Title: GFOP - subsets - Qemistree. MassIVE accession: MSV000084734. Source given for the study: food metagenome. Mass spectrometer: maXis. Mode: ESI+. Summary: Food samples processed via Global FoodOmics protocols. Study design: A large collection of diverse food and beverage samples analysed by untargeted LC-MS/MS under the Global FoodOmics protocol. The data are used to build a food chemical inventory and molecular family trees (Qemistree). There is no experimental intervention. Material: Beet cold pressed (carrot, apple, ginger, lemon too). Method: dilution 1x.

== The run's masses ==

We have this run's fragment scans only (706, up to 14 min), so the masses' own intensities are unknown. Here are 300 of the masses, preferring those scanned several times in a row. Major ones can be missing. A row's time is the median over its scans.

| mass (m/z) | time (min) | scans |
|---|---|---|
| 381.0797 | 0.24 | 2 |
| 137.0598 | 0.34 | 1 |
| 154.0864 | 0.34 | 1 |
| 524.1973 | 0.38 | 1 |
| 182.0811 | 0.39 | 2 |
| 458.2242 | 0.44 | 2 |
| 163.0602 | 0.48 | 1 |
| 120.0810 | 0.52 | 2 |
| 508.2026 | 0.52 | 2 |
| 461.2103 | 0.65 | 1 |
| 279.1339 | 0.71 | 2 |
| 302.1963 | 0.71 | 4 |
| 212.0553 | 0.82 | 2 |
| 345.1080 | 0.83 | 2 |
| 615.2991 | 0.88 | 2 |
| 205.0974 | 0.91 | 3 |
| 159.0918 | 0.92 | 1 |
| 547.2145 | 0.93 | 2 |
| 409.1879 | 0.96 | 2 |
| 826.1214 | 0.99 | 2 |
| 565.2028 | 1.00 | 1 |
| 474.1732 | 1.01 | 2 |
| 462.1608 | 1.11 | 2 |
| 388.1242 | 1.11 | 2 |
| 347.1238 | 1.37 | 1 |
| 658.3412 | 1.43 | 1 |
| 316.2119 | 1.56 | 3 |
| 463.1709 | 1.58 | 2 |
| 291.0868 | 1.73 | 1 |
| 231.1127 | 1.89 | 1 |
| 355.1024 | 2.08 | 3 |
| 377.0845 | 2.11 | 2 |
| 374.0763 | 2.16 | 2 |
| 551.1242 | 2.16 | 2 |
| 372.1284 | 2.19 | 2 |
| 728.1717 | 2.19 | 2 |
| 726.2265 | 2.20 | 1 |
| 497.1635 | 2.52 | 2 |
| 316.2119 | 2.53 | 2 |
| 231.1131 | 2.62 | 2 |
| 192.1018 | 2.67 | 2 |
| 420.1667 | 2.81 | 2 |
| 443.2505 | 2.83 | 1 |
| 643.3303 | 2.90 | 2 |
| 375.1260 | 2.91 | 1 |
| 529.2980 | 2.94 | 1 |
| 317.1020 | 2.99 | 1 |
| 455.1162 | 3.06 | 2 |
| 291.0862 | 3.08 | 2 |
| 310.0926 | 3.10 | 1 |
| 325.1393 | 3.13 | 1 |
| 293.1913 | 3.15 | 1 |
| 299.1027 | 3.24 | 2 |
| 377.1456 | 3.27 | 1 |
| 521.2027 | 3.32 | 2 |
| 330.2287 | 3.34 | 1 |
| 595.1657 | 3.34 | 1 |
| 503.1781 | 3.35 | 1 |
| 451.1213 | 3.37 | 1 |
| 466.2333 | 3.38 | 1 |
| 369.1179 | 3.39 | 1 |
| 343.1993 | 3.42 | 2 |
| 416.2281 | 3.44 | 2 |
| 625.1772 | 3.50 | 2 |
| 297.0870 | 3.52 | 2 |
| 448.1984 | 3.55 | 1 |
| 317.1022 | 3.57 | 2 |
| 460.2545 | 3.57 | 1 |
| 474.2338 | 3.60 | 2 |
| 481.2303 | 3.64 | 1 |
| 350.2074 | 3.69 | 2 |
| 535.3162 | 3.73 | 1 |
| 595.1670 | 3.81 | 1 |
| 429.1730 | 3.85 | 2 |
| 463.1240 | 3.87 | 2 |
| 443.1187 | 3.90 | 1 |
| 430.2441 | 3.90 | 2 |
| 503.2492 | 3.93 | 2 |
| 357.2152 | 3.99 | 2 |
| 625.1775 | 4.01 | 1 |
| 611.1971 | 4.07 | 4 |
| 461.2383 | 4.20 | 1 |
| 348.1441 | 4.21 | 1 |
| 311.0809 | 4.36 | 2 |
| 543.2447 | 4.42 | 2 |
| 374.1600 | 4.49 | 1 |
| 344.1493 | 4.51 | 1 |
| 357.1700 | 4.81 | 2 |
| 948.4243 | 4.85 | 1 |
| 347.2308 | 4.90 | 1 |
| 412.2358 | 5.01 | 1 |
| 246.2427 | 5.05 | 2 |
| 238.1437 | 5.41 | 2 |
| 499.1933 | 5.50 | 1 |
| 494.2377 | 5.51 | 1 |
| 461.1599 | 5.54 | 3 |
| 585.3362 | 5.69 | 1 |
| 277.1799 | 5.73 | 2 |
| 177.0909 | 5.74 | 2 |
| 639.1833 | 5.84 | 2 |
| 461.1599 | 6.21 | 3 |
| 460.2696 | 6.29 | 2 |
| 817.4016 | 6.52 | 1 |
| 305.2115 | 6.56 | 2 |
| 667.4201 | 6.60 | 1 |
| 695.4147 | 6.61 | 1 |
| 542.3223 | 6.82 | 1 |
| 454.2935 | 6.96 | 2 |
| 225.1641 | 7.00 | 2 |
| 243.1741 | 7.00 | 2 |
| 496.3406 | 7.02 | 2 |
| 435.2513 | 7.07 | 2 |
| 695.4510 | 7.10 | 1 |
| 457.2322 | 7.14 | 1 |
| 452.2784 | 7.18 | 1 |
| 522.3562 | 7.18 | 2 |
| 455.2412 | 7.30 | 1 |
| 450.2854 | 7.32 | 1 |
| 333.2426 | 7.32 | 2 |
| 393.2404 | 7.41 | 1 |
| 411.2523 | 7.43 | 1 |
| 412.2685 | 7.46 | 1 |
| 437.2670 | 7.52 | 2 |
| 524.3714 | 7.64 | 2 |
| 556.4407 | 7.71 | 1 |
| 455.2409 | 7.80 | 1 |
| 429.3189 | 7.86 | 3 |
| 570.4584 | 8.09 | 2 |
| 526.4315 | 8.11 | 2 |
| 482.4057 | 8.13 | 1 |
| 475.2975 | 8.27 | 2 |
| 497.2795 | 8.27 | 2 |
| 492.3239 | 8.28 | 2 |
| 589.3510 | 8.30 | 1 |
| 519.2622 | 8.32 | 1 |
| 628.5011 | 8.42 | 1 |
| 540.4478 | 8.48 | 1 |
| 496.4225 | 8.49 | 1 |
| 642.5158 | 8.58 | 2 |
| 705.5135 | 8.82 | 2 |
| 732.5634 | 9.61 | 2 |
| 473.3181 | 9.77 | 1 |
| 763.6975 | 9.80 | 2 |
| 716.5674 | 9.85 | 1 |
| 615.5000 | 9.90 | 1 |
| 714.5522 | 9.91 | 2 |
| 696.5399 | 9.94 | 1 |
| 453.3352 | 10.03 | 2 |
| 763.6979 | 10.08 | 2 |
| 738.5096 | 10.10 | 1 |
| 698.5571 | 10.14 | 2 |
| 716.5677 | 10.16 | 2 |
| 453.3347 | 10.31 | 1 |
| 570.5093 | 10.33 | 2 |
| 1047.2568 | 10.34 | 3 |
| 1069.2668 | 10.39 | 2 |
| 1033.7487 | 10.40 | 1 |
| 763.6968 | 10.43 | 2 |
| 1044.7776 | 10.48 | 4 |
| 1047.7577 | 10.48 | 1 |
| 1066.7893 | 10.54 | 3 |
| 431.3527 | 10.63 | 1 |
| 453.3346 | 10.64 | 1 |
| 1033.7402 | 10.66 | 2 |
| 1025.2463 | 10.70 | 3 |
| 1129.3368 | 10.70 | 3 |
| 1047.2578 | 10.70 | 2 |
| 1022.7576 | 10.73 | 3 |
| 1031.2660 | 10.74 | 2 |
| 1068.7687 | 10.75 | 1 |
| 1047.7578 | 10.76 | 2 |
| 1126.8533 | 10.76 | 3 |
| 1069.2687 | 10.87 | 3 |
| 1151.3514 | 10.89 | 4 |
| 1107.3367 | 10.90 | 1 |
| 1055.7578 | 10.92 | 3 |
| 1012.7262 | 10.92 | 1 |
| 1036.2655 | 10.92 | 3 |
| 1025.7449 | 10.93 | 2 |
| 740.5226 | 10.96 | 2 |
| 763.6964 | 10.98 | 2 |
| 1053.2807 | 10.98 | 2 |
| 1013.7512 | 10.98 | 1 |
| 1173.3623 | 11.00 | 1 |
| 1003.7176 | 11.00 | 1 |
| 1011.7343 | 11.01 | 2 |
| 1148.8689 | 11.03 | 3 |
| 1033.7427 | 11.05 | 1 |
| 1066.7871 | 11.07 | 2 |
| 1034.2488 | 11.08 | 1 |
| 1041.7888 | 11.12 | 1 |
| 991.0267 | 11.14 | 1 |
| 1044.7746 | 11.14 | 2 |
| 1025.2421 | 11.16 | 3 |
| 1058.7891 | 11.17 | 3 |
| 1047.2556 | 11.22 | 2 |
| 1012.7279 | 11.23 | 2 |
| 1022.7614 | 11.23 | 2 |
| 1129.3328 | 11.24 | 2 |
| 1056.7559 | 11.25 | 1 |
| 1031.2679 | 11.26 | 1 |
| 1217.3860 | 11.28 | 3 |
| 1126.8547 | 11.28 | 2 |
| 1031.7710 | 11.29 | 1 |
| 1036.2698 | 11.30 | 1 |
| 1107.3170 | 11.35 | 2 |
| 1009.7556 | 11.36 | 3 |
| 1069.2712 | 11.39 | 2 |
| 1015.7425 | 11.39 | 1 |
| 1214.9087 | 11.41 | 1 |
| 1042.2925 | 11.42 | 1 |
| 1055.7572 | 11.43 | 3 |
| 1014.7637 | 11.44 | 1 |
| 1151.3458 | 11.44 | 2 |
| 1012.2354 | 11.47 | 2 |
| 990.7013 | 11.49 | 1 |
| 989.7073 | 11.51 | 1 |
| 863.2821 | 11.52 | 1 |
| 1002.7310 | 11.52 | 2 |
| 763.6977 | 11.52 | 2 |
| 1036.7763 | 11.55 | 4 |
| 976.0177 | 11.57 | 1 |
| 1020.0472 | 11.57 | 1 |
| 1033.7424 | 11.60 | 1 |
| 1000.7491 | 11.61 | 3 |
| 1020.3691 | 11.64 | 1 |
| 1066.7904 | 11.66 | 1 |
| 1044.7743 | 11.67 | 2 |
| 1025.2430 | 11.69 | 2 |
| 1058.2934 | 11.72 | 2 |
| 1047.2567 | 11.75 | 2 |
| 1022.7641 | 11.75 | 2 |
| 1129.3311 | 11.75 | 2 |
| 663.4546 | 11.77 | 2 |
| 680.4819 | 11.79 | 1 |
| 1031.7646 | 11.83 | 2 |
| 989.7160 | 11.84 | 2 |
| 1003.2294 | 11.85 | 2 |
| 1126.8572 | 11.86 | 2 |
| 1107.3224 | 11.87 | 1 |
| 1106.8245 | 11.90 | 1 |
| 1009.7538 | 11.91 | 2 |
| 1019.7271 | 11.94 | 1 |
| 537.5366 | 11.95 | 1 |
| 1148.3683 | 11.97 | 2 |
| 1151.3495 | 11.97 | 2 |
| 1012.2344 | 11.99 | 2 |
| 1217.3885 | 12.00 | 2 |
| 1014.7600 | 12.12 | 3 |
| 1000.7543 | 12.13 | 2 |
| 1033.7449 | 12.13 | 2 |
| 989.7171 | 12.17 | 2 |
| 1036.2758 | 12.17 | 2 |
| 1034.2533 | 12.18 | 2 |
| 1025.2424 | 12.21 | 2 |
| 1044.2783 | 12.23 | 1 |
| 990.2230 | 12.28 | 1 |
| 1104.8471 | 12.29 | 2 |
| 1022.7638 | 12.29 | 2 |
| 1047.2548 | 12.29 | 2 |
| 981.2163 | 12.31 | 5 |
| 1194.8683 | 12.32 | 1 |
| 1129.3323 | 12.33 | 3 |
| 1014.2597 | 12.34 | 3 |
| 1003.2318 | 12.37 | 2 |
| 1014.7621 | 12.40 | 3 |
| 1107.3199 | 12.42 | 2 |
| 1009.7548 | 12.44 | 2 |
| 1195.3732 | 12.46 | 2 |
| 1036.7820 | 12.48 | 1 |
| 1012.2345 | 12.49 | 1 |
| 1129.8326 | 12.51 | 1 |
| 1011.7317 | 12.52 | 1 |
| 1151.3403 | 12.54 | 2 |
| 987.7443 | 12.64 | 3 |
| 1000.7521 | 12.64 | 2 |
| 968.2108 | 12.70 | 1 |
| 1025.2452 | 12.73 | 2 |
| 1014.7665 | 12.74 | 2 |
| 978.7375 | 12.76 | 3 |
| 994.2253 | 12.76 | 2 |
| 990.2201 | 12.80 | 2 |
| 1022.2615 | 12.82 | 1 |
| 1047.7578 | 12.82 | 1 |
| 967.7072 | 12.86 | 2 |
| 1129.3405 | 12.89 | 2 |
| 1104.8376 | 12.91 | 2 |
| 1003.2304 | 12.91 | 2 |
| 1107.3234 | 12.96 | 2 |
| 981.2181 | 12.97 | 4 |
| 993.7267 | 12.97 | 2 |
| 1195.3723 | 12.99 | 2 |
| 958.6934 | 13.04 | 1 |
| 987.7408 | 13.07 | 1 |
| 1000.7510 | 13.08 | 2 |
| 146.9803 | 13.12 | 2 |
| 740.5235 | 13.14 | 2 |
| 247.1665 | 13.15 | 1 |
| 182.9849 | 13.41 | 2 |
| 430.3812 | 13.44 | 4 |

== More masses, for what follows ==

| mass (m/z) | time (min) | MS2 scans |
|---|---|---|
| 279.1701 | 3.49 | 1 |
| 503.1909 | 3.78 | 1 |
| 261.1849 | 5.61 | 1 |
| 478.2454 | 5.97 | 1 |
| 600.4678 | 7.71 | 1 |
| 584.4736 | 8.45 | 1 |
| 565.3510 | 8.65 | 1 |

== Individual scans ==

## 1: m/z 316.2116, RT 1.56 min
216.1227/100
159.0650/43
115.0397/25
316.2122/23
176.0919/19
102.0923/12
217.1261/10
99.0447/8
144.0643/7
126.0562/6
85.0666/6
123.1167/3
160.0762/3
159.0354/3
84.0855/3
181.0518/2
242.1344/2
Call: [M+H]+ of C16H29NO5; best candidate, uncertain: COC(=O)CCC(=O)OCCN1C(C)(C)CC(O)CC1(C)C. Confidence 0.65.
Fragment ions:
  m/z 316.2122 C16H30NO5+ precursor
  m/z 216.1227 C10H18NO4+
  m/z 176.0919 C7H14NO4+
  m/z 159.0650 C7H11O4+
  m/z 115.0397 C5H7O3+
  m/z 102.0923 C5H12NO+
  m/z 99.0447 C5H7O2+
Chance of each structure for C16H29NO5 [M+H]+:
  COC(=O)CCC(=O)OCCN1C(C)(C)CC(O)CC1(C)C 65%
  C=C(CC(=O)OC)OOCCN1C(C)(C)CC(O)CC1(C)C 6%
  COC(=O)CCC(=O)OCCN1C(C)(C)CCC(O)C1(C)C 3%
  not listed 26%

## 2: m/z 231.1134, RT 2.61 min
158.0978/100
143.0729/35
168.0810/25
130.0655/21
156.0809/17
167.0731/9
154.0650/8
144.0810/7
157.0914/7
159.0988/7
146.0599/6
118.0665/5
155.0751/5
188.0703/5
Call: Level 2: Tetrahydroharman-3-carboxylic acid | C13H14N2O2 | [M+H]+ | CC1NC(C(=O)O)Cc2c1[nH]c1ccccc21.
Fragment ions:
  m/z 188.0703 C11H10NO2+ (C2H5N lost)
  m/z 168.0810 C12H10N+ (CH5NO2 lost)
  m/z 156.0809 C11H10N+ (C2H5NO2 lost)
  m/z 154.0650 C11H8N+ (C2H7NO2 lost)
  m/z 146.0599 C9H8NO+ (C4H7NO lost)
  m/z 144.0810 C10H10N+ (C3H5NO2 lost)
  m/z 143.0729 C10H9N+•
  m/z 130.0655 C9H8N+ indolylmethyl (quinolinium)

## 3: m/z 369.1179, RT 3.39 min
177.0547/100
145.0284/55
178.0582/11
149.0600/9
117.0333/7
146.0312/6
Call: 3-O-Feruloylquinic acid, COc1cc(C=CC(=O)OC2CC(O)(C(=O)O)CC(O)C2O)ccc1O or a close isomer (C17H20O9, [M+H]+). Confidence 0.95. Likely class: Organooxygen compounds.
Fragment ions:
  m/z 177.0547 C10H9O3+
  m/z 149.0600 C9H9O2+
  m/z 145.0284 C9H5O2+
  m/z 117.0333 C8H5O+
Chance of each structure for C17H20O9 [M+H]+:
  3-O-Feruloylquinic acid, COc1cc(C=CC(=O)OC2CC(O)(C(=O)O)CC(O)C2O)ccc1O 34%
  COc1ccc(C=CC(=O)OC2CC(O)(C(=O)O)CC(O)C2O)cc1O 8%
  4-Feruloylquinic acid, COc1cc(C=CC(=O)OC2C(O)CC(O)(C(=O)O)CC2O)ccc1O 4%
  not listed 54%

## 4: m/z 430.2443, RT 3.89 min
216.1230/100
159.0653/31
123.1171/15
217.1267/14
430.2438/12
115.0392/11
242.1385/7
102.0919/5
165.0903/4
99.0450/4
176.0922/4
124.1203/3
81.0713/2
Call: [M+H]+ of C21H35NO8, probably COC(=O)CCC(=O)OCCN1C(C)(C)CC(OC(=O)CCC(=O)OC)CC1(C)C. Confidence 0.78. Likely class: Carboxylic acids and derivatives.
Fragment ions:
  m/z 430.2438 C21H36NO8+ precursor
  m/z 242.1385 C12H20NO4+
  m/z 216.1230 C10H18NO4+
  m/z 165.0903 C10H13O2+
  m/z 159.0653 C7H11O4+ (piece *CCOC(=O)CCC(=O)OC)
  m/z 123.1171 C9H15+
  m/z 115.0392 C5H7O3+ (piece *C(=O)CCC(=O)OC)
  m/z 102.0919 C5H12NO+
Chance of each structure for C21H35NO8 [M+H]+:
  COC(=O)CCC(=O)OCCN1C(C)(C)CC(OC(=O)CCC(=O)OC)CC1(C)C 78%
  not listed 22%

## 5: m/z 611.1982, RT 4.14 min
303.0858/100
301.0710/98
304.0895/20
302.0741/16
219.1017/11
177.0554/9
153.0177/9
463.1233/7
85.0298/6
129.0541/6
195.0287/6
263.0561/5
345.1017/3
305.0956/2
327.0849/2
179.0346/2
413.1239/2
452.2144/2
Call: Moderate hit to Hesperidin, COc1ccc(C2CC(=O)c3c(O)cc(OC4OC(COC5OC(C)C(O)C(O)C5O)C(O)C(O)C4O)cc3O2)cc1O; C28H34O15 as [M+H]+. The formula is firmer than the structure. The isomer Neohesperidin (COc1ccc(C2CC(=O)c3c(O)cc(OC4OC(CO)C(O)C(O)C4OC4OC(C)C(O)C(O)C4O)cc3O2)cc1O) fits about as well.
Fragment ions:
  m/z 413.1239 C22H21O8+
  m/z 303.0858 C16H15O6+
  m/z 301.0710 C16H13O6+
  m/z 263.0561 C13H11O6+
  m/z 195.0287 C9H7O5+
  m/z 179.0346 C9H7O4+
  m/z 177.0554 C10H9O3+
  m/z 153.0177 C7H5O4+
  m/z 129.0541 C6H9O3+

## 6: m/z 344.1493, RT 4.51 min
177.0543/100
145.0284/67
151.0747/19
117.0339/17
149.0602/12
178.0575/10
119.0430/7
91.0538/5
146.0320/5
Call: Putatively n-feruloyl-3-methoxytyramine (C19H21NO5, [M+H]+): COc1cc(C=CC(O)=NCCc2ccc(O)c(OC)c2)ccc1O.
Fragment ions:
  m/z 177.0543 C10H9O3+
  m/z 151.0747 C9H11O2+
  m/z 149.0602 C9H9O2+
  m/z 145.0284 C9H5O2+
  m/z 117.0339 C8H5O+

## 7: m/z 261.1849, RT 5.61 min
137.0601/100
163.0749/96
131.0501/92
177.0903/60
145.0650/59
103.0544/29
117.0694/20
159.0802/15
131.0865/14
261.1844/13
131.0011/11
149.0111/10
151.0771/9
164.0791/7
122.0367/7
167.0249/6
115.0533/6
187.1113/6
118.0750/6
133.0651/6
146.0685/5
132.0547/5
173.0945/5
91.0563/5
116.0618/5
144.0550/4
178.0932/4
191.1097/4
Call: [M+H-H2O]+ of C17H26O3; best candidate, uncertain: Paradol, CCCCCCCC(=O)CCc1ccc(O)c(OC)c1. Confidence 0.66.
Fragment ions:
  m/z 261.1844 C17H25O2+ precursor
  m/z 187.1113 C13H15O+ (C4H10O lost)
  m/z 177.0903 C11H13O2+ (C6H12 lost)
  m/z 163.0749 C10H11O2+ (C7H14 lost)
  m/z 159.0802 C11H11O+
  m/z 145.0650 C10H9O+
  m/z 137.0601 C8H9O2+
  m/z 133.0651 C9H9O+
  m/z 131.0865 C10H11+
  m/z 131.0501 C9H7O+
  m/z 117.0694 C9H9+
  m/z 103.0544 C8H7+
Chance of each structure for C17H26O3 [M+H-H2O]+:
  Paradol, CCCCCCCC(=O)CCc1ccc(O)c(OC)c1 66%
  not listed 34%

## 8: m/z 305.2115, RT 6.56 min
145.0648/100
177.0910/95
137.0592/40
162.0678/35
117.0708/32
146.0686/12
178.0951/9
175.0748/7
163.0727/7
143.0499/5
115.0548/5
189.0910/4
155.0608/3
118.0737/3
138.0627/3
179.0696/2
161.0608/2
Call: [M+H-H2O]+ of C19H30O4, probably 8-Gingerol, CCCCCCCC(O)CC(=O)CCc1ccc(O)c(OC)c1. Confidence 0.73.
Fragment ions:
  m/z 189.0910 C12H13O2+
  m/z 177.0910 C11H13O2+
  m/z 175.0748 C11H11O2+
  m/z 162.0678 C10H10O2+•
  m/z 145.0648 C10H9O+
  m/z 143.0499 C10H7O+
  m/z 137.0592 C8H9O2+ (piece *Cc1ccc(O)c(OC)c1)
  m/z 117.0708 C9H9+
  m/z 115.0548 C9H7+
Chance of each structure for C19H30O4 [M+H-H2O]+:
  8-Gingerol, CCCCCCCC(O)CC(=O)CCc1ccc(O)c(OC)c1 73%
  not listed 27%

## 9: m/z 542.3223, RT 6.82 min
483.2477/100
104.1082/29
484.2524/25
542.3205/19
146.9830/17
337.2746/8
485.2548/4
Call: Probably LPC 18:2, C26H50NO7P, as [M+Na]+. A better scan would help confirm this. Confidence 0.76.
Fragment ions:
  m/z 542.3205 C26H50NNaO7P+ precursor
  m/z 483.2477 C23H41NaO7P+ (C3H9N lost)
  m/z 337.2746 C21H37O3+

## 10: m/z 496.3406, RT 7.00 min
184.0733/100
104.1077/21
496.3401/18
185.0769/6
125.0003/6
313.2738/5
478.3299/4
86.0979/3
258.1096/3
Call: lysophosphatidylcholine; LPC 16:0; C24H50NO7P; [M+H]+.
Fragment ions:
  m/z 496.3401 C24H51NO7P+ precursor
  m/z 313.2738 C19H37O3+
  m/z 184.0733 C5H15NO4P+
  m/z 125.0003 C2H6O4P+
  m/z 104.1077 C5H14NO+

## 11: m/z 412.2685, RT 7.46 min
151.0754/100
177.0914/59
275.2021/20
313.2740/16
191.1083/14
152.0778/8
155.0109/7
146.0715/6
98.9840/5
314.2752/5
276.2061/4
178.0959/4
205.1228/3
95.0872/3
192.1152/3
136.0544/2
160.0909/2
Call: Likely CCCCCC(CC(CCc1ccc(OC)c(OC)c1)OC(C)=O)OC(C)=O or a close isomer (C22H34O6, [M+NH4]+). Confidence 0.75. Likely class: Fatty Acyls.
Fragment ions:
  m/z 313.2740 C19H37O3+ (C3HNO3 lost)
  m/z 177.0914 C11H13O2+
  m/z 151.0754 C9H11O2+

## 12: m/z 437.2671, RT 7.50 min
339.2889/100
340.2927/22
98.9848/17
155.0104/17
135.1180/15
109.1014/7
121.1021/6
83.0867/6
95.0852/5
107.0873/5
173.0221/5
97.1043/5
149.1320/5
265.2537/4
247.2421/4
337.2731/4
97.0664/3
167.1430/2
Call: C21H41O7P, [M+H]+: LPA 18:1 or an isomer (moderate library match).
Fragment ions:
  m/z 339.2889 C21H39O3+ (H3PO4 lost)
  m/z 265.2537 C18H33O+
  m/z 247.2421 C18H31+
  m/z 173.0221 C3H10O6P+
  m/z 155.0104 C3H8O5P+
  m/z 149.1320 C11H17+
  m/z 135.1180 C10H15+
  m/z 121.1021 C9H13+
  m/z 109.1014 C8H13+
  m/z 98.9848 H4O4P+
  m/z 95.0852 C7H11+

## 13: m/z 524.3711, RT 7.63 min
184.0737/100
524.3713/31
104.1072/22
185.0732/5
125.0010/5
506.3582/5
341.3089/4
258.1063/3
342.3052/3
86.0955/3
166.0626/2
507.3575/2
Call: Lipid: LPC 18:0 (C26H54NO7P, [M+H]+).
Fragment ions:
  m/z 524.3713 C26H55NO7P+ precursor
  m/z 184.0737 C5H15NO4P+
  m/z 125.0010 C2H6O4P+
  m/z 104.1072 C5H14NO+

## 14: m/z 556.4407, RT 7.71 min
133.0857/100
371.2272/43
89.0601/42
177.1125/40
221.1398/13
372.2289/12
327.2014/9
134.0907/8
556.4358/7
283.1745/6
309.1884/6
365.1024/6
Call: [M+NH4]+ of C28H58O9; a weak lead is Octaethylene glycol monododecyl ether, CCCCCCCCCCCCOCCOCCOCCOCCOCCOCCOCCOCCO or something close to it. Confidence 0.65. Likely class: Organooxygen compounds.
Fragment ions:
  m/z 371.2272 C16H35O9+
  m/z 327.2014 C14H31O8+
  m/z 283.1745 C12H27O7+
  m/z 177.1125 C8H17O4+
  m/z 133.0857 C6H13O3+
  m/z 89.0601 C4H9O2+

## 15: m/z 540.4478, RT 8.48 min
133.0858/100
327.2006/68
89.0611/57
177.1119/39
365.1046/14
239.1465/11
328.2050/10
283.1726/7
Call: [M+NH4]+ of C28H58O8; a weak lead is CCCCCCCCCCCCCCOCCOCCOCCOCCOCCOCCOCCO or something close to it. Confidence 0.59. Likely class: Organooxygen compounds.
Fragment ions:
  m/z 327.2006 C14H31O8+

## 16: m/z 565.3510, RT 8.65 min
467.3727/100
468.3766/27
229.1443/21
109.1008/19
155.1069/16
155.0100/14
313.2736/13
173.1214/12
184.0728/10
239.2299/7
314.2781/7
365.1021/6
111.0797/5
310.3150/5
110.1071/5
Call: Probably PA 25:1;O, C28H53O9P, as [M+H]+. Confidence 0.76.
Fragment ions:
  m/z 467.3727 C28H51O5+ (H3PO4 lost)
  m/z 313.2736 C19H37O3+
  m/z 229.1443 C12H21O4+
  m/z 155.1069 C9H15O2+
  m/z 155.0100 C3H8O5P+
  m/z 111.0797 C7H11O+
  m/z 109.1008 C8H13+

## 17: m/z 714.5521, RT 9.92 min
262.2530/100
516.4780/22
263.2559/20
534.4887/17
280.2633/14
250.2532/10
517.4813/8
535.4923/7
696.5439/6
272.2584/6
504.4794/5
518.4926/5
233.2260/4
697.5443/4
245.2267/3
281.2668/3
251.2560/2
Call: A weak lead: HexCer 34:2;O3, C40H75NO9, [M+H]+. Confidence 0.53.
Fragment ions:
  m/z 696.5439 C40H74NO8+ (H2O lost)
  m/z 534.4887 C34H64NO3+
  m/z 518.4926 C34H64NO2+
  m/z 516.4780 C34H62NO2+
  m/z 504.4794 C33H62NO2+
  m/z 280.2633 C18H34NO+
  m/z 272.2584 C16H34NO2+
  m/z 262.2530 C18H32N+
  m/z 250.2532 C17H32N+
  m/z 233.2260 C17H29+

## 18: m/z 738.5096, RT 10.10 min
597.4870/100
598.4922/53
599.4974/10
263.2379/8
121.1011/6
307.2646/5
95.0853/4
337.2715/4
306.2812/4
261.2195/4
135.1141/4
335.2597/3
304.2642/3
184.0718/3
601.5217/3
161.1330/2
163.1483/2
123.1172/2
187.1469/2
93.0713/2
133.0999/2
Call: [M+H]+ of PE 36:5, C41H72NO8P (rule-based lipid annotation).
Fragment ions:
  m/z 307.2646 C20H35O2+
  m/z 263.2379 C18H31O+
  m/z 121.1011 C9H13+
  m/z 95.0853 C7H11+

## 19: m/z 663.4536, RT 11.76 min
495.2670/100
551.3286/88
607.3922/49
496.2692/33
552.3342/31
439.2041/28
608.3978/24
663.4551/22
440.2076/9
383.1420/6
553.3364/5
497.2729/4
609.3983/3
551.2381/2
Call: [M+H]+ of Tris(2,4-di-tert-butylphenyl)phosphate (C42H63O4P); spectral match. CC(C)(C)c1ccc(OP(=O)(Oc2ccc(C(C)(C)C)cc2C(C)(C)C)Oc2ccc(C(C)(C)C)cc2C(C)(C)C)c(C(C)(C)C)c1.
Fragment ions:
  m/z 663.4551 C42H64O4P+ precursor
  m/z 607.3922 C38H56O4P+ (C4H8 lost)
  m/z 551.3286 C34H48O4P+
  m/z 495.2670 C30H40O4P+
  m/z 439.2041 C26H32O4P+
  m/z 383.1420 C22H24O4P+

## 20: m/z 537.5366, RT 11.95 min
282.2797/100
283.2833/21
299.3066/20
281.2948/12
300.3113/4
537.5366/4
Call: [M+H]+ of C34H68N2O2; a weak lead is N-[2-(hexadecanoylamino)ethyl]hexadecanamide, CCCCCCCCCCCCCCCC(=O)NCCNC(=O)CCCCCCCCCCCCCCC or something close to it. Confidence 0.68. Likely class: Fatty Acyls.
Fragment ions:
  m/z 537.5366 C34H69N2O2+ precursor
  m/z 299.3066 C18H39N2O+
  m/z 282.2797 C18H36NO+
  m/z 281.2948 C18H37N2+

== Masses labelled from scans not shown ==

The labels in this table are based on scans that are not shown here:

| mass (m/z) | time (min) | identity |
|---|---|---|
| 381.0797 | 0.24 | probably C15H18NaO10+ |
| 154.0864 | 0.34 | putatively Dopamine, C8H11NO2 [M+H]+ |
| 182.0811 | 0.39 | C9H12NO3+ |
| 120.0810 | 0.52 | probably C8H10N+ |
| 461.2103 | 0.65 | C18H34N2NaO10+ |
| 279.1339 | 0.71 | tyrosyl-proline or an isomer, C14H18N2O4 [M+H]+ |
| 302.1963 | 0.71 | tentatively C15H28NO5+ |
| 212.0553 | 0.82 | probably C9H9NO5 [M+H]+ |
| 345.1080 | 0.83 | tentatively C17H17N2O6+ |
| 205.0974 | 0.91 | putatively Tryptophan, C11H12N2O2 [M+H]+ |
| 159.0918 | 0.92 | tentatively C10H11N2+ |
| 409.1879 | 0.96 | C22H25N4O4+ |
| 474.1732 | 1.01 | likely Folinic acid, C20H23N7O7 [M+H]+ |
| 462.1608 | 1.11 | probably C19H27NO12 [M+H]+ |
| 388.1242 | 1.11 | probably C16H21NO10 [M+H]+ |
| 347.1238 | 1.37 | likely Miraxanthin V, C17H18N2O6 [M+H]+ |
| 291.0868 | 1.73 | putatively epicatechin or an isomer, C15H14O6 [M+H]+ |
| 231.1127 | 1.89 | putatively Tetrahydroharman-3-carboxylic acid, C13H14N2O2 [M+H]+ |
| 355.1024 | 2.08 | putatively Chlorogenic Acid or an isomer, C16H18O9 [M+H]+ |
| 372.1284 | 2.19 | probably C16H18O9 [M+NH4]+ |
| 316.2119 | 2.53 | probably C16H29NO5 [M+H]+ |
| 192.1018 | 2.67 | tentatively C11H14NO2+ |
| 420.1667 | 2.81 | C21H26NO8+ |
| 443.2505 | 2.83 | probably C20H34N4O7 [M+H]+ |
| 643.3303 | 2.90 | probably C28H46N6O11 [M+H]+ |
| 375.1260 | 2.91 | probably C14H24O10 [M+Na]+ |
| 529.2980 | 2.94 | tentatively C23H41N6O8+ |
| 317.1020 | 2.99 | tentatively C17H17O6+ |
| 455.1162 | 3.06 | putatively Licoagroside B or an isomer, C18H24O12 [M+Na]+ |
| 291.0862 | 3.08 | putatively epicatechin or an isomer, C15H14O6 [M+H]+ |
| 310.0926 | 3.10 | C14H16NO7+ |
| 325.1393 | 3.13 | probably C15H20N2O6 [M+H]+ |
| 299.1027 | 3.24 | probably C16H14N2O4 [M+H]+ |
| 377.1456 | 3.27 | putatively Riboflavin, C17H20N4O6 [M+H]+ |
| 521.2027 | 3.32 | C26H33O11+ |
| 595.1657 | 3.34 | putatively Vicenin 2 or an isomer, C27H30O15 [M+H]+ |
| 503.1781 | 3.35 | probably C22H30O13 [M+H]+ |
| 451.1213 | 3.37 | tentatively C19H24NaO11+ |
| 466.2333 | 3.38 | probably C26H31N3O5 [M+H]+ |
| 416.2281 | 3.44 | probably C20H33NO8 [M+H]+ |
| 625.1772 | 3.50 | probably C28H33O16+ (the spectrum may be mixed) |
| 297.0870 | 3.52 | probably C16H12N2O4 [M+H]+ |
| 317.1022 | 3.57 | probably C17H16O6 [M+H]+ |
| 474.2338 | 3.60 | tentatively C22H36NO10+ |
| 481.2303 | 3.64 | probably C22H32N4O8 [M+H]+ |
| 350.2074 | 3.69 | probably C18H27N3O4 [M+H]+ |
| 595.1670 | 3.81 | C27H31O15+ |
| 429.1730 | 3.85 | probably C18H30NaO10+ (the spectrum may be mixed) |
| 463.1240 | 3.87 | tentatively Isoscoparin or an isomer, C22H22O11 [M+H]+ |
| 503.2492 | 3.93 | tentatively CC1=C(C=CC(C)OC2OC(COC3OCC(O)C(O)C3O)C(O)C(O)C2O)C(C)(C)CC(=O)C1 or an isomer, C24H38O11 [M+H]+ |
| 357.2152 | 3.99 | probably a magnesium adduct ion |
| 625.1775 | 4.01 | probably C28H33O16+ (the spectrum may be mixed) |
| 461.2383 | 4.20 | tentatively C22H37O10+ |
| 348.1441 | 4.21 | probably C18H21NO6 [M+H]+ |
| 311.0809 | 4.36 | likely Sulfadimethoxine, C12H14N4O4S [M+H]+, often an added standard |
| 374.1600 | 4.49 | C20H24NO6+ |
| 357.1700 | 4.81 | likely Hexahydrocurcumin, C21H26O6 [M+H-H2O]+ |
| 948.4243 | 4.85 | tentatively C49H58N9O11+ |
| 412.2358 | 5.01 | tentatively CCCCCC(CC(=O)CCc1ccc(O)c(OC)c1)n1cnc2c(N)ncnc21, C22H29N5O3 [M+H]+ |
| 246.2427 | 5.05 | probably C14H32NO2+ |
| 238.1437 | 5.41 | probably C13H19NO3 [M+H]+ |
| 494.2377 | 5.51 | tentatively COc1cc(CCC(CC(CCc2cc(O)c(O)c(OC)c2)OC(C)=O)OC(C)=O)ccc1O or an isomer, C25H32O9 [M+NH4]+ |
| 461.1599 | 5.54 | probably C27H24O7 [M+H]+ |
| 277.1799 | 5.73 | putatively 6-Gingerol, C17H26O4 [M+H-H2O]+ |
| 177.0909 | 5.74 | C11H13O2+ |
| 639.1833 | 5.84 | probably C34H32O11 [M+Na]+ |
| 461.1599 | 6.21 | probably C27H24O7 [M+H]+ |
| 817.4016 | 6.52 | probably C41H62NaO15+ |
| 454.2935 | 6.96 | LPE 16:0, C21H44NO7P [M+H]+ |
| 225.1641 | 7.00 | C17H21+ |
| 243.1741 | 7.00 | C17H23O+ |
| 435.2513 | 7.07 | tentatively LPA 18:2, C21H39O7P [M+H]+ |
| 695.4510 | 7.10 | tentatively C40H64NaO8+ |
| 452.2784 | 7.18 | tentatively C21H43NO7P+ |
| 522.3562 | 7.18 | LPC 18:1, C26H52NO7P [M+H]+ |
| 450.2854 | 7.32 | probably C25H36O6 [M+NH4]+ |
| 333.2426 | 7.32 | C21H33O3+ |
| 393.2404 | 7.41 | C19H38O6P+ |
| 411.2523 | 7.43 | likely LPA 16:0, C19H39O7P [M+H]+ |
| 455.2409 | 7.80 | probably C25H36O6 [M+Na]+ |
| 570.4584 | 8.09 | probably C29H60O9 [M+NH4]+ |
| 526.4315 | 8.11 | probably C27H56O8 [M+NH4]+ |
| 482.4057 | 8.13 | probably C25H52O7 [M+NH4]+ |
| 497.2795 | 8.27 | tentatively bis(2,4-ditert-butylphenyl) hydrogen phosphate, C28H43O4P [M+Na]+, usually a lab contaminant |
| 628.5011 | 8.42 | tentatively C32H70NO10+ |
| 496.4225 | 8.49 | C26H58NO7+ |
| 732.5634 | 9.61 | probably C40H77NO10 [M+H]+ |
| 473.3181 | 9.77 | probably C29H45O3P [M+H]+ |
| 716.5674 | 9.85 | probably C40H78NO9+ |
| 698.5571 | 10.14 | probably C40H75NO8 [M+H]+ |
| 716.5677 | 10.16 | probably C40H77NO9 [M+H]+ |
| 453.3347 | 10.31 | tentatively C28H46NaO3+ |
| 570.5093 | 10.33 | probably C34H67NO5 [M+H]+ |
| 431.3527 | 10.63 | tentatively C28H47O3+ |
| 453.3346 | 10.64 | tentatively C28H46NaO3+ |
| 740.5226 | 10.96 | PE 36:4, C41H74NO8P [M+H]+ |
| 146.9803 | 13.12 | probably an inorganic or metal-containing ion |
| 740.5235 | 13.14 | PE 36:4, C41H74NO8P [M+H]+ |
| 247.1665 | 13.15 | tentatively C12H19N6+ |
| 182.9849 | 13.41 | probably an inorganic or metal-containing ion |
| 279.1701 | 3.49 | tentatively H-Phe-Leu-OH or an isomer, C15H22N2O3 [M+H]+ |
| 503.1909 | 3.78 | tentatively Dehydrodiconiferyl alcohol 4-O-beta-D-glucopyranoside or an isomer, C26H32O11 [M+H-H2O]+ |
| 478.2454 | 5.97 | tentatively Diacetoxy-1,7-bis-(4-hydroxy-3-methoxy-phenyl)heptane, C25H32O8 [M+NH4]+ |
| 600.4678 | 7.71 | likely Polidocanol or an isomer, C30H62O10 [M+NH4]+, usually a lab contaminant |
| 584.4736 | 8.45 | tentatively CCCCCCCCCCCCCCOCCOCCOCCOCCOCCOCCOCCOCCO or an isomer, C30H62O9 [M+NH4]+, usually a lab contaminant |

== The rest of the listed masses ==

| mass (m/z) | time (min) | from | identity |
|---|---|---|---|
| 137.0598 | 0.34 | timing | probably [M+H-NH3]+ of the molecule that gives 154.0864 (putatively Dopamine) |
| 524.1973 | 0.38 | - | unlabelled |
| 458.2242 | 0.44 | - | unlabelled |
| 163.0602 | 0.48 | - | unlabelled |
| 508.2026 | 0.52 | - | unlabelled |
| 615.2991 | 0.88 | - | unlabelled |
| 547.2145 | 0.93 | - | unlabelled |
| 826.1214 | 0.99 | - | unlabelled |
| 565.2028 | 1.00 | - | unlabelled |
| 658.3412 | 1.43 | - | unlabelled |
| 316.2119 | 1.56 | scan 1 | tentatively COC(=O)CCC(=O)OCCN1C(C)(C)CC(O)CC1(C)C, C16H29NO5 [M+H]+, usually a lab contaminant |
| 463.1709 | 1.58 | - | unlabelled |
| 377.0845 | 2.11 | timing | probably [M+Na]+ of the molecule that gives 355.1024 (putatively Chlorogenic Acid or an isomer) |
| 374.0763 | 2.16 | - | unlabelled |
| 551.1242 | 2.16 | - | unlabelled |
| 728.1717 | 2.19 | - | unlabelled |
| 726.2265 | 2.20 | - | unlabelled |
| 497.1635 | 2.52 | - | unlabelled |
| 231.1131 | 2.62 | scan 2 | putatively Tetrahydroharman-3-carboxylic acid, C13H14N2O2 [M+H]+ |
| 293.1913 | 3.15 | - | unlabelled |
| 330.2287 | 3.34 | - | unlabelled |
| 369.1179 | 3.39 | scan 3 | 3-O-Feruloylquinic acid or an isomer, C17H20O9 [M+H]+ |
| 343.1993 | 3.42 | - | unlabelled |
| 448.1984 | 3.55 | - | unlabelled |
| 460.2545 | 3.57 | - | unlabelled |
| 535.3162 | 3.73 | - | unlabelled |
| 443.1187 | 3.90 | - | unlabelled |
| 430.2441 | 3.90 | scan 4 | likely COC(=O)CCC(=O)OCCN1C(C)(C)CC(OC(=O)CCC(=O)OC)CC1(C)C, C21H35NO8 [M+H]+, usually a lab contaminant |
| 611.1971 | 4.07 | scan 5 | tentatively Hesperidin or an isomer, C28H34O15 [M+H]+ |
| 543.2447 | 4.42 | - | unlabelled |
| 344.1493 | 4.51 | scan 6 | putatively n-feruloyl-3-methoxytyramine, C19H21NO5 [M+H]+ |
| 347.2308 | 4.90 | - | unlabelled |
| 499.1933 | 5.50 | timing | probably [M+Na]+ of the molecule that gives 494.2377 (C25H32O9) |
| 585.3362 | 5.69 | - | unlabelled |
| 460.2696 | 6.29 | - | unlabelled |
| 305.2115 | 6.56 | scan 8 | likely 8-Gingerol, C19H30O4 [M+H-H2O]+ |
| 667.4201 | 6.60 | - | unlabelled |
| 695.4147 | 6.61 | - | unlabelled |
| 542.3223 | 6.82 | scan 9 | likely LPC 18:2, C26H50NO7P [M+Na]+ |
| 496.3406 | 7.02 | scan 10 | LPC 16:0, C24H50NO7P [M+H]+ |
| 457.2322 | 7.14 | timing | probably [M+Na]+ of the molecule that gives 435.2513 (tentatively LPA 18:2) |
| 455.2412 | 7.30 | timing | probably [M+Na]+ of the molecule that gives 450.2854 (C25H36O6) |
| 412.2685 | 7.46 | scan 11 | likely CCCCCC(CC(CCc1ccc(OC)c(OC)c1)OC(C)=O)OC(C)=O or an isomer, C22H34O6 [M+NH4]+ |
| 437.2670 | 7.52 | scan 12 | tentatively LPA 18:1 or an isomer, C21H41O7P [M+H]+ |
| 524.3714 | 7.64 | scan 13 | LPC 18:0, C26H54NO7P [M+H]+ |
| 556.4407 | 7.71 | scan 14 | tentatively Octaethylene glycol monododecyl ether or an isomer, C28H58O9 [M+NH4]+, usually a lab contaminant |
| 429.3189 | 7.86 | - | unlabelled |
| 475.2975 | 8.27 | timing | probably [M+H]+ of the molecule that gives 497.2795 (C28H43O4P), usually a lab contaminant |
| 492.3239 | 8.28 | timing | probably [M+NH4]+ of the molecule that gives 497.2795 (C28H43O4P), usually a lab contaminant |
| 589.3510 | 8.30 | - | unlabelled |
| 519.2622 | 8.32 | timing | probably [M+2Na-H]+ of the molecule that gives 497.2795 (C28H43O4P), usually a lab contaminant |
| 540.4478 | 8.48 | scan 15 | tentatively CCCCCCCCCCCCCCOCCOCCOCCOCCOCCOCCOCCO or an isomer, C28H58O8 [M+NH4]+, usually a lab contaminant |
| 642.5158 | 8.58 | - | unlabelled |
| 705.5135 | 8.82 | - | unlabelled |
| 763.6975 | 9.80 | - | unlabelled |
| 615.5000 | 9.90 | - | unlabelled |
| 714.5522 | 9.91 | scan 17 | tentatively HexCer 34:2;O3, C40H75NO9 [M+H]+ |
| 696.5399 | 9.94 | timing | probably [M+H-H2O]+ of the molecule that gives 714.5522 (tentatively HexCer 34:2;O3) |
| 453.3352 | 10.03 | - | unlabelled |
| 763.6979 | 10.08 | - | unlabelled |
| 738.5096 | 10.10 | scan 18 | PE 36:5, C41H72NO8P [M+H]+ |
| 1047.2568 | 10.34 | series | probably a PEG-type polymer or detergent, one of a series 44.026 Da apart in neutral mass |
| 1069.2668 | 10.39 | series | probably a PEG-type polymer or detergent, one of a series 44.026 Da apart in neutral mass |
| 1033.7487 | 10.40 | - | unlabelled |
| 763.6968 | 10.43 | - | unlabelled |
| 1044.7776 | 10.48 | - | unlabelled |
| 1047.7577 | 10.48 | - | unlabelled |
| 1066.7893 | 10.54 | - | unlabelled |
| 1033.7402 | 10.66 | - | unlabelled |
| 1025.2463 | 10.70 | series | probably a PEG-type polymer or detergent, one of a series 44.026 Da apart in neutral mass |
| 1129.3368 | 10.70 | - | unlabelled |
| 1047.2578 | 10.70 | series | probably a PEG-type polymer or detergent, one of a series 44.026 Da apart in neutral mass |
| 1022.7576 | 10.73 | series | probably a PEG-type polymer or detergent, one of a series 44.026 Da apart in neutral mass |
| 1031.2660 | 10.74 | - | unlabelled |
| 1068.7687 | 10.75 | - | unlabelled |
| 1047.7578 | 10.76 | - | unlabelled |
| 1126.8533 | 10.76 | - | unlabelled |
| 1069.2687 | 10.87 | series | probably a PEG-type polymer or detergent, one of a series 44.026 Da apart in neutral mass |
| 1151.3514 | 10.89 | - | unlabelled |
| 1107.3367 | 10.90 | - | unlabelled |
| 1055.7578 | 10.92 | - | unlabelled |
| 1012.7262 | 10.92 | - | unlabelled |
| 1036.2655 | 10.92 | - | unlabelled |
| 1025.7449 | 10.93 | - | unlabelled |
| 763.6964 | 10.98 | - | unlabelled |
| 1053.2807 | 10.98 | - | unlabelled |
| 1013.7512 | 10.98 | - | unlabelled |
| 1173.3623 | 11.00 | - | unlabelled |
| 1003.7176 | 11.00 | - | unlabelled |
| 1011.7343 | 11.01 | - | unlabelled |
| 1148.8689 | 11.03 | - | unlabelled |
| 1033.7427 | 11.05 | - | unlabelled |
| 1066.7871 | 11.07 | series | probably a PEG-type polymer or detergent, one of a series 44.026 Da apart in neutral mass |
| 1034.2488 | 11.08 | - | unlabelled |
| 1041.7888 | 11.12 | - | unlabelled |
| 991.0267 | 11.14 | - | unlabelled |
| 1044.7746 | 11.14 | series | probably a PEG-type polymer or detergent, one of a series 44.026 Da apart in neutral mass |
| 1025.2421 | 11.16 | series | probably a PEG-type polymer or detergent, one of a series 44.026 Da apart in neutral mass |
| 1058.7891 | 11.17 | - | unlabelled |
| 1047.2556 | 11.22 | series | probably a PEG-type polymer or detergent, one of a series 44.026 Da apart in neutral mass |
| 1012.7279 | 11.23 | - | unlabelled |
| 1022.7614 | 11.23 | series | probably a PEG-type polymer or detergent, one of a series 44.026 Da apart in neutral mass |
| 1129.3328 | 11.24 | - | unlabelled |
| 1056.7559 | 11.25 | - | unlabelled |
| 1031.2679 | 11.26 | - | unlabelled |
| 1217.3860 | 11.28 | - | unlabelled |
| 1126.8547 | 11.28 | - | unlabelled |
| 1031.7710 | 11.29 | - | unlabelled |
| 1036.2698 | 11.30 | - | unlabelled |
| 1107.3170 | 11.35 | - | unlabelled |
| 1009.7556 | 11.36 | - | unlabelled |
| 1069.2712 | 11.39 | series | probably a PEG-type polymer or detergent, one of a series 44.026 Da apart in neutral mass |
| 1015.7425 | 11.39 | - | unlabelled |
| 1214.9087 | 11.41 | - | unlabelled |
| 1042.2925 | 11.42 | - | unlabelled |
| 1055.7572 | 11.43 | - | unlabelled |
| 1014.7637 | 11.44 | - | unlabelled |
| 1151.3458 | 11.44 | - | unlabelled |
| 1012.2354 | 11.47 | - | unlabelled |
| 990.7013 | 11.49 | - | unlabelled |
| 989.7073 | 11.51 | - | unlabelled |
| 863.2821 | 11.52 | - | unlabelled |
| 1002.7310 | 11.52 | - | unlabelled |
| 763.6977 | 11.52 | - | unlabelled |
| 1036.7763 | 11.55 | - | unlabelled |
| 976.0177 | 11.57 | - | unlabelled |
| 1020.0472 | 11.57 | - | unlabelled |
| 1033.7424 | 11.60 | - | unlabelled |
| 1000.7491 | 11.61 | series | probably a PEG-type polymer or detergent, one of a series 44.026 Da apart in neutral mass |
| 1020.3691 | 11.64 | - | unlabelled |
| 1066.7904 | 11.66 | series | probably a PEG-type polymer or detergent, one of a series 44.026 Da apart in neutral mass |
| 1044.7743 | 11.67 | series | probably a PEG-type polymer or detergent, one of a series 44.026 Da apart in neutral mass |
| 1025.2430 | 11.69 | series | probably a PEG-type polymer or detergent, one of a series 44.026 Da apart in neutral mass |
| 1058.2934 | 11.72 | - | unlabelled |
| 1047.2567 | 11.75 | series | probably a PEG-type polymer or detergent, one of a series 44.026 Da apart in neutral mass |
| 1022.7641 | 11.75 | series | probably a PEG-type polymer or detergent, one of a series 44.026 Da apart in neutral mass |
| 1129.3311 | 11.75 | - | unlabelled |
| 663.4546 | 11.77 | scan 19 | putatively Tris(2,4-di-tert-butylphenyl)phosphate, C42H63O4P [M+H]+, usually a lab contaminant |
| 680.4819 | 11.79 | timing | probably [M+NH4]+ of the molecule that gives 663.4546 (putatively Tris(2,4-di-tert-butylphenyl)phosphate), usually a lab contaminant |
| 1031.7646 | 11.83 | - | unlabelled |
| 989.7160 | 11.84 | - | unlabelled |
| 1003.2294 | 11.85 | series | probably a PEG-type polymer or detergent, one of a series 44.026 Da apart in neutral mass |
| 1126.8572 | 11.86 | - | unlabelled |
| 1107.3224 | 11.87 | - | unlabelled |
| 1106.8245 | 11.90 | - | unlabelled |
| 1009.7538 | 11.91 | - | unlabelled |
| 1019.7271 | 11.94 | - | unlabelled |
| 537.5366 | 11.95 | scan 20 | tentatively N-[2-(hexadecanoylamino)ethyl]hexadecanamide or an isomer, C34H68N2O2 [M+H]+, usually a lab contaminant |
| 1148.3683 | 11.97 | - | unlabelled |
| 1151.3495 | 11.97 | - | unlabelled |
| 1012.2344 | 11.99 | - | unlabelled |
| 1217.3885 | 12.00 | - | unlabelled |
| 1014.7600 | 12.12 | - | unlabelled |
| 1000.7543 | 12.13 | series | probably a PEG-type polymer or detergent, one of a series 44.026 Da apart in neutral mass |
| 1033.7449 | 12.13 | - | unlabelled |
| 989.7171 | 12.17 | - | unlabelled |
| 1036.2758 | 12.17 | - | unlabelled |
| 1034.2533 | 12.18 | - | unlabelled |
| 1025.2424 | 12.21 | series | probably a PEG-type polymer or detergent, one of a series 44.026 Da apart in neutral mass |
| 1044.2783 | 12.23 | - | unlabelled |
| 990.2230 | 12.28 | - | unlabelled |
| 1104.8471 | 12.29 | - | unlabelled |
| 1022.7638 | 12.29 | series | probably a PEG-type polymer or detergent, one of a series 44.026 Da apart in neutral mass |
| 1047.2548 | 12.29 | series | probably a PEG-type polymer or detergent, one of a series 44.026 Da apart in neutral mass |
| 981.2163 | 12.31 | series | probably a PEG-type polymer or detergent, one of a series 44.026 Da apart in neutral mass |
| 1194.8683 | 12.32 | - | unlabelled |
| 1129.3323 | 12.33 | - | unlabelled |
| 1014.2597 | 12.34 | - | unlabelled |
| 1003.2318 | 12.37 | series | probably a PEG-type polymer or detergent, one of a series 44.026 Da apart in neutral mass |
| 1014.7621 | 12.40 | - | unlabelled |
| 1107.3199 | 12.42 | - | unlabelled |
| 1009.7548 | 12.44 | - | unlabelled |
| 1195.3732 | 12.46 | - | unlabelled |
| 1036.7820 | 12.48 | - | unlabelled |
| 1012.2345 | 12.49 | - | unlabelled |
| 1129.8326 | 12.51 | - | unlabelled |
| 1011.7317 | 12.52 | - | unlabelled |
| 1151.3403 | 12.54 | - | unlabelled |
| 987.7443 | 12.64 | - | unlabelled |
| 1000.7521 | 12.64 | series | probably a PEG-type polymer or detergent, one of a series 44.026 Da apart in neutral mass |
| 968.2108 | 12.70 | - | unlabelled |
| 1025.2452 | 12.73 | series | probably a PEG-type polymer or detergent, one of a series 44.026 Da apart in neutral mass |
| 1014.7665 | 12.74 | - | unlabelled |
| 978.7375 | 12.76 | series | probably a PEG-type polymer or detergent, one of a series 44.026 Da apart in neutral mass |
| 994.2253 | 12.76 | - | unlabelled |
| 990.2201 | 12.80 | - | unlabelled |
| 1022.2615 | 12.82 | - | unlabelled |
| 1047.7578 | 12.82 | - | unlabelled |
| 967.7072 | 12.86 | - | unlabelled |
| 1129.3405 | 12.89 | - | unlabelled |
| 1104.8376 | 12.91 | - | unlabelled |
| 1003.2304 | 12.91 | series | probably a PEG-type polymer or detergent, one of a series 44.026 Da apart in neutral mass |
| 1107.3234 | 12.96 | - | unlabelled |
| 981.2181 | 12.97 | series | probably a PEG-type polymer or detergent, one of a series 44.026 Da apart in neutral mass |
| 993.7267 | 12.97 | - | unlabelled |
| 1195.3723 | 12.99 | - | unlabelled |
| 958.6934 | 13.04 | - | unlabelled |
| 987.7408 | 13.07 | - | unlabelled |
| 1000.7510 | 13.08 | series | probably a PEG-type polymer or detergent, one of a series 44.026 Da apart in neutral mass |
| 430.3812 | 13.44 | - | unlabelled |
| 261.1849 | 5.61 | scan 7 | tentatively Paradol, C17H26O3 [M+H-H2O]+ |
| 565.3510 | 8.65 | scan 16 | likely PA 25:1;O, C28H53O9P [M+H]+ |

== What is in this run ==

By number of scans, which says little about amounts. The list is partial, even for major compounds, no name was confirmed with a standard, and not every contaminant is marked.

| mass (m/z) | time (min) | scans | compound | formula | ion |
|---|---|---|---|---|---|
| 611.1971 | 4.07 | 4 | tentatively Hesperidin or an isomer | C28H34O15 | [M+H]+ |
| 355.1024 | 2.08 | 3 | putatively Chlorogenic Acid or an isomer | C16H18O9 | [M+H]+ |
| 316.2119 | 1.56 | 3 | tentatively COC(=O)CCC(=O)OCCN1C(C)(C)CC(O)CC1(C)C, usually a lab contaminant | C16H29NO5 | [M+H]+ |
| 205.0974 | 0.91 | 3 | putatively Tryptophan | C11H12N2O2 | [M+H]+ |
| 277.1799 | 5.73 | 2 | putatively 6-Gingerol | C17H26O4 | [M+H-H2O]+ |
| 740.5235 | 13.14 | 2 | PE 36:4 | C41H74NO8P | [M+H]+ |
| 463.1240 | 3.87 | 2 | tentatively Isoscoparin or an isomer | C22H22O11 | [M+H]+ |
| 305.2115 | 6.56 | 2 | likely 8-Gingerol | C19H30O4 | [M+H-H2O]+ |
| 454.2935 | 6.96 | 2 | LPE 16:0 | C21H44NO7P | [M+H]+ |
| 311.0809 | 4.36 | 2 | likely Sulfadimethoxine, often an added standard | C12H14N4O4S | [M+H]+ |
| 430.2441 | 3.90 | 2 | likely COC(=O)CCC(=O)OCCN1C(C)(C)CC(OC(=O)CCC(=O)OC)CC1(C)C, usually a lab contaminant | C21H35NO8 | [M+H]+ |
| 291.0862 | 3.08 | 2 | putatively epicatechin or an isomer | C15H14O6 | [M+H]+ |
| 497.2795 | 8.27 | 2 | tentatively bis(2,4-ditert-butylphenyl) hydrogen phosphate, usually a lab contaminant | C28H43O4P | [M+Na]+ |
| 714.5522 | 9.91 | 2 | tentatively HexCer 34:2;O3 | C40H75NO9 | [M+H]+ |
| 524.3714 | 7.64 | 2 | LPC 18:0 | C26H54NO7P | [M+H]+ |
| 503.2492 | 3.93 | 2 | tentatively CC1=C(C=CC(C)OC2OC(COC3OCC(O)C(O)C3O)C(O)C(O)C2O)C(C)(C)CC(=O)C1 or an isomer | C24H38O11 | [M+H]+ |
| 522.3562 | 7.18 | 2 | LPC 18:1 | C26H52NO7P | [M+H]+ |
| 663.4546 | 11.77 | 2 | putatively Tris(2,4-di-tert-butylphenyl)phosphate, usually a lab contaminant | C42H63O4P | [M+H]+ |
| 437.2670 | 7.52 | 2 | tentatively LPA 18:1 or an isomer | C21H41O7P | [M+H]+ |
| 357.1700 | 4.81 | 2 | likely Hexahydrocurcumin | C21H26O6 | [M+H-H2O]+ |
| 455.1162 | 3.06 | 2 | putatively Licoagroside B or an isomer | C18H24O12 | [M+Na]+ |
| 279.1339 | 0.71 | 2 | tyrosyl-proline or an isomer | C14H18N2O4 | [M+H]+ |
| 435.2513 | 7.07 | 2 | tentatively LPA 18:2 | C21H39O7P | [M+H]+ |
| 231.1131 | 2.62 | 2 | putatively Tetrahydroharman-3-carboxylic acid | C13H14N2O2 | [M+H]+ |
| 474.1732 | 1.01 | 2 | likely Folinic acid | C20H23N7O7 | [M+H]+ |
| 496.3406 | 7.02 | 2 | LPC 16:0 | C24H50NO7P | [M+H]+ |
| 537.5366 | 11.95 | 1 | tentatively N-[2-(hexadecanoylamino)ethyl]hexadecanamide or an isomer, usually a lab contaminant | C34H68N2O2 | [M+H]+ |
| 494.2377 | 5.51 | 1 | tentatively COc1cc(CCC(CC(CCc2cc(O)c(O)c(OC)c2)OC(C)=O)OC(C)=O)ccc1O or an isomer | C25H32O9 | [M+NH4]+ |
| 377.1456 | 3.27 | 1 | putatively Riboflavin | C17H20N4O6 | [M+H]+ |
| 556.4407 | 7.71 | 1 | tentatively Octaethylene glycol monododecyl ether or an isomer, usually a lab contaminant | C28H58O9 | [M+NH4]+ |
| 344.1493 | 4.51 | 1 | putatively n-feruloyl-3-methoxytyramine | C19H21NO5 | [M+H]+ |
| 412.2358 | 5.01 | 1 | tentatively CCCCCC(CC(=O)CCc1ccc(O)c(OC)c1)n1cnc2c(N)ncnc21 | C22H29N5O3 | [M+H]+ |
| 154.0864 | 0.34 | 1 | putatively Dopamine | C8H11NO2 | [M+H]+ |
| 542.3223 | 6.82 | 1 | likely LPC 18:2 | C26H50NO7P | [M+Na]+ |
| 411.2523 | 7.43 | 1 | likely LPA 16:0 | C19H39O7P | [M+H]+ |
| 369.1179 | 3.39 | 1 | 3-O-Feruloylquinic acid or an isomer | C17H20O9 | [M+H]+ |
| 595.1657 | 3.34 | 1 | putatively Vicenin 2 or an isomer | C27H30O15 | [M+H]+ |
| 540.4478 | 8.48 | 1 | tentatively CCCCCCCCCCCCCCOCCOCCOCCOCCOCCOCCOCCO or an isomer, usually a lab contaminant | C28H58O8 | [M+NH4]+ |
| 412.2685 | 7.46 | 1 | likely CCCCCC(CC(CCc1ccc(OC)c(OC)c1)OC(C)=O)OC(C)=O or an isomer | C22H34O6 | [M+NH4]+ |
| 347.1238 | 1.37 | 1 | likely Miraxanthin V | C17H18N2O6 | [M+H]+ |
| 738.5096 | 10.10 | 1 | PE 36:5 | C41H72NO8P | [M+H]+ |
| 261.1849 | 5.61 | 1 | tentatively Paradol | C17H26O3 | [M+H-H2O]+ |
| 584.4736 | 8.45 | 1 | tentatively CCCCCCCCCCCCCCOCCOCCOCCOCCOCCOCCOCCOCCO or an isomer, usually a lab contaminant | C30H62O9 | [M+NH4]+ |
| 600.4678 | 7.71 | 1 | likely Polidocanol or an isomer, usually a lab contaminant | C30H62O10 | [M+NH4]+ |
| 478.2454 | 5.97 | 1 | tentatively Diacetoxy-1,7-bis-(4-hydroxy-3-methoxy-phenyl)heptane | C25H32O8 | [M+NH4]+ |
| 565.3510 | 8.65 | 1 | likely PA 25:1;O | C28H53O9P | [M+H]+ |
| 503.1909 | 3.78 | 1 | tentatively Dehydrodiconiferyl alcohol 4-O-beta-D-glucopyranoside or an isomer | C26H32O11 | [M+H-H2O]+ |
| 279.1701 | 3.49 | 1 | tentatively H-Phe-Leu-OH or an isomer | C15H22N2O3 | [M+H]+ |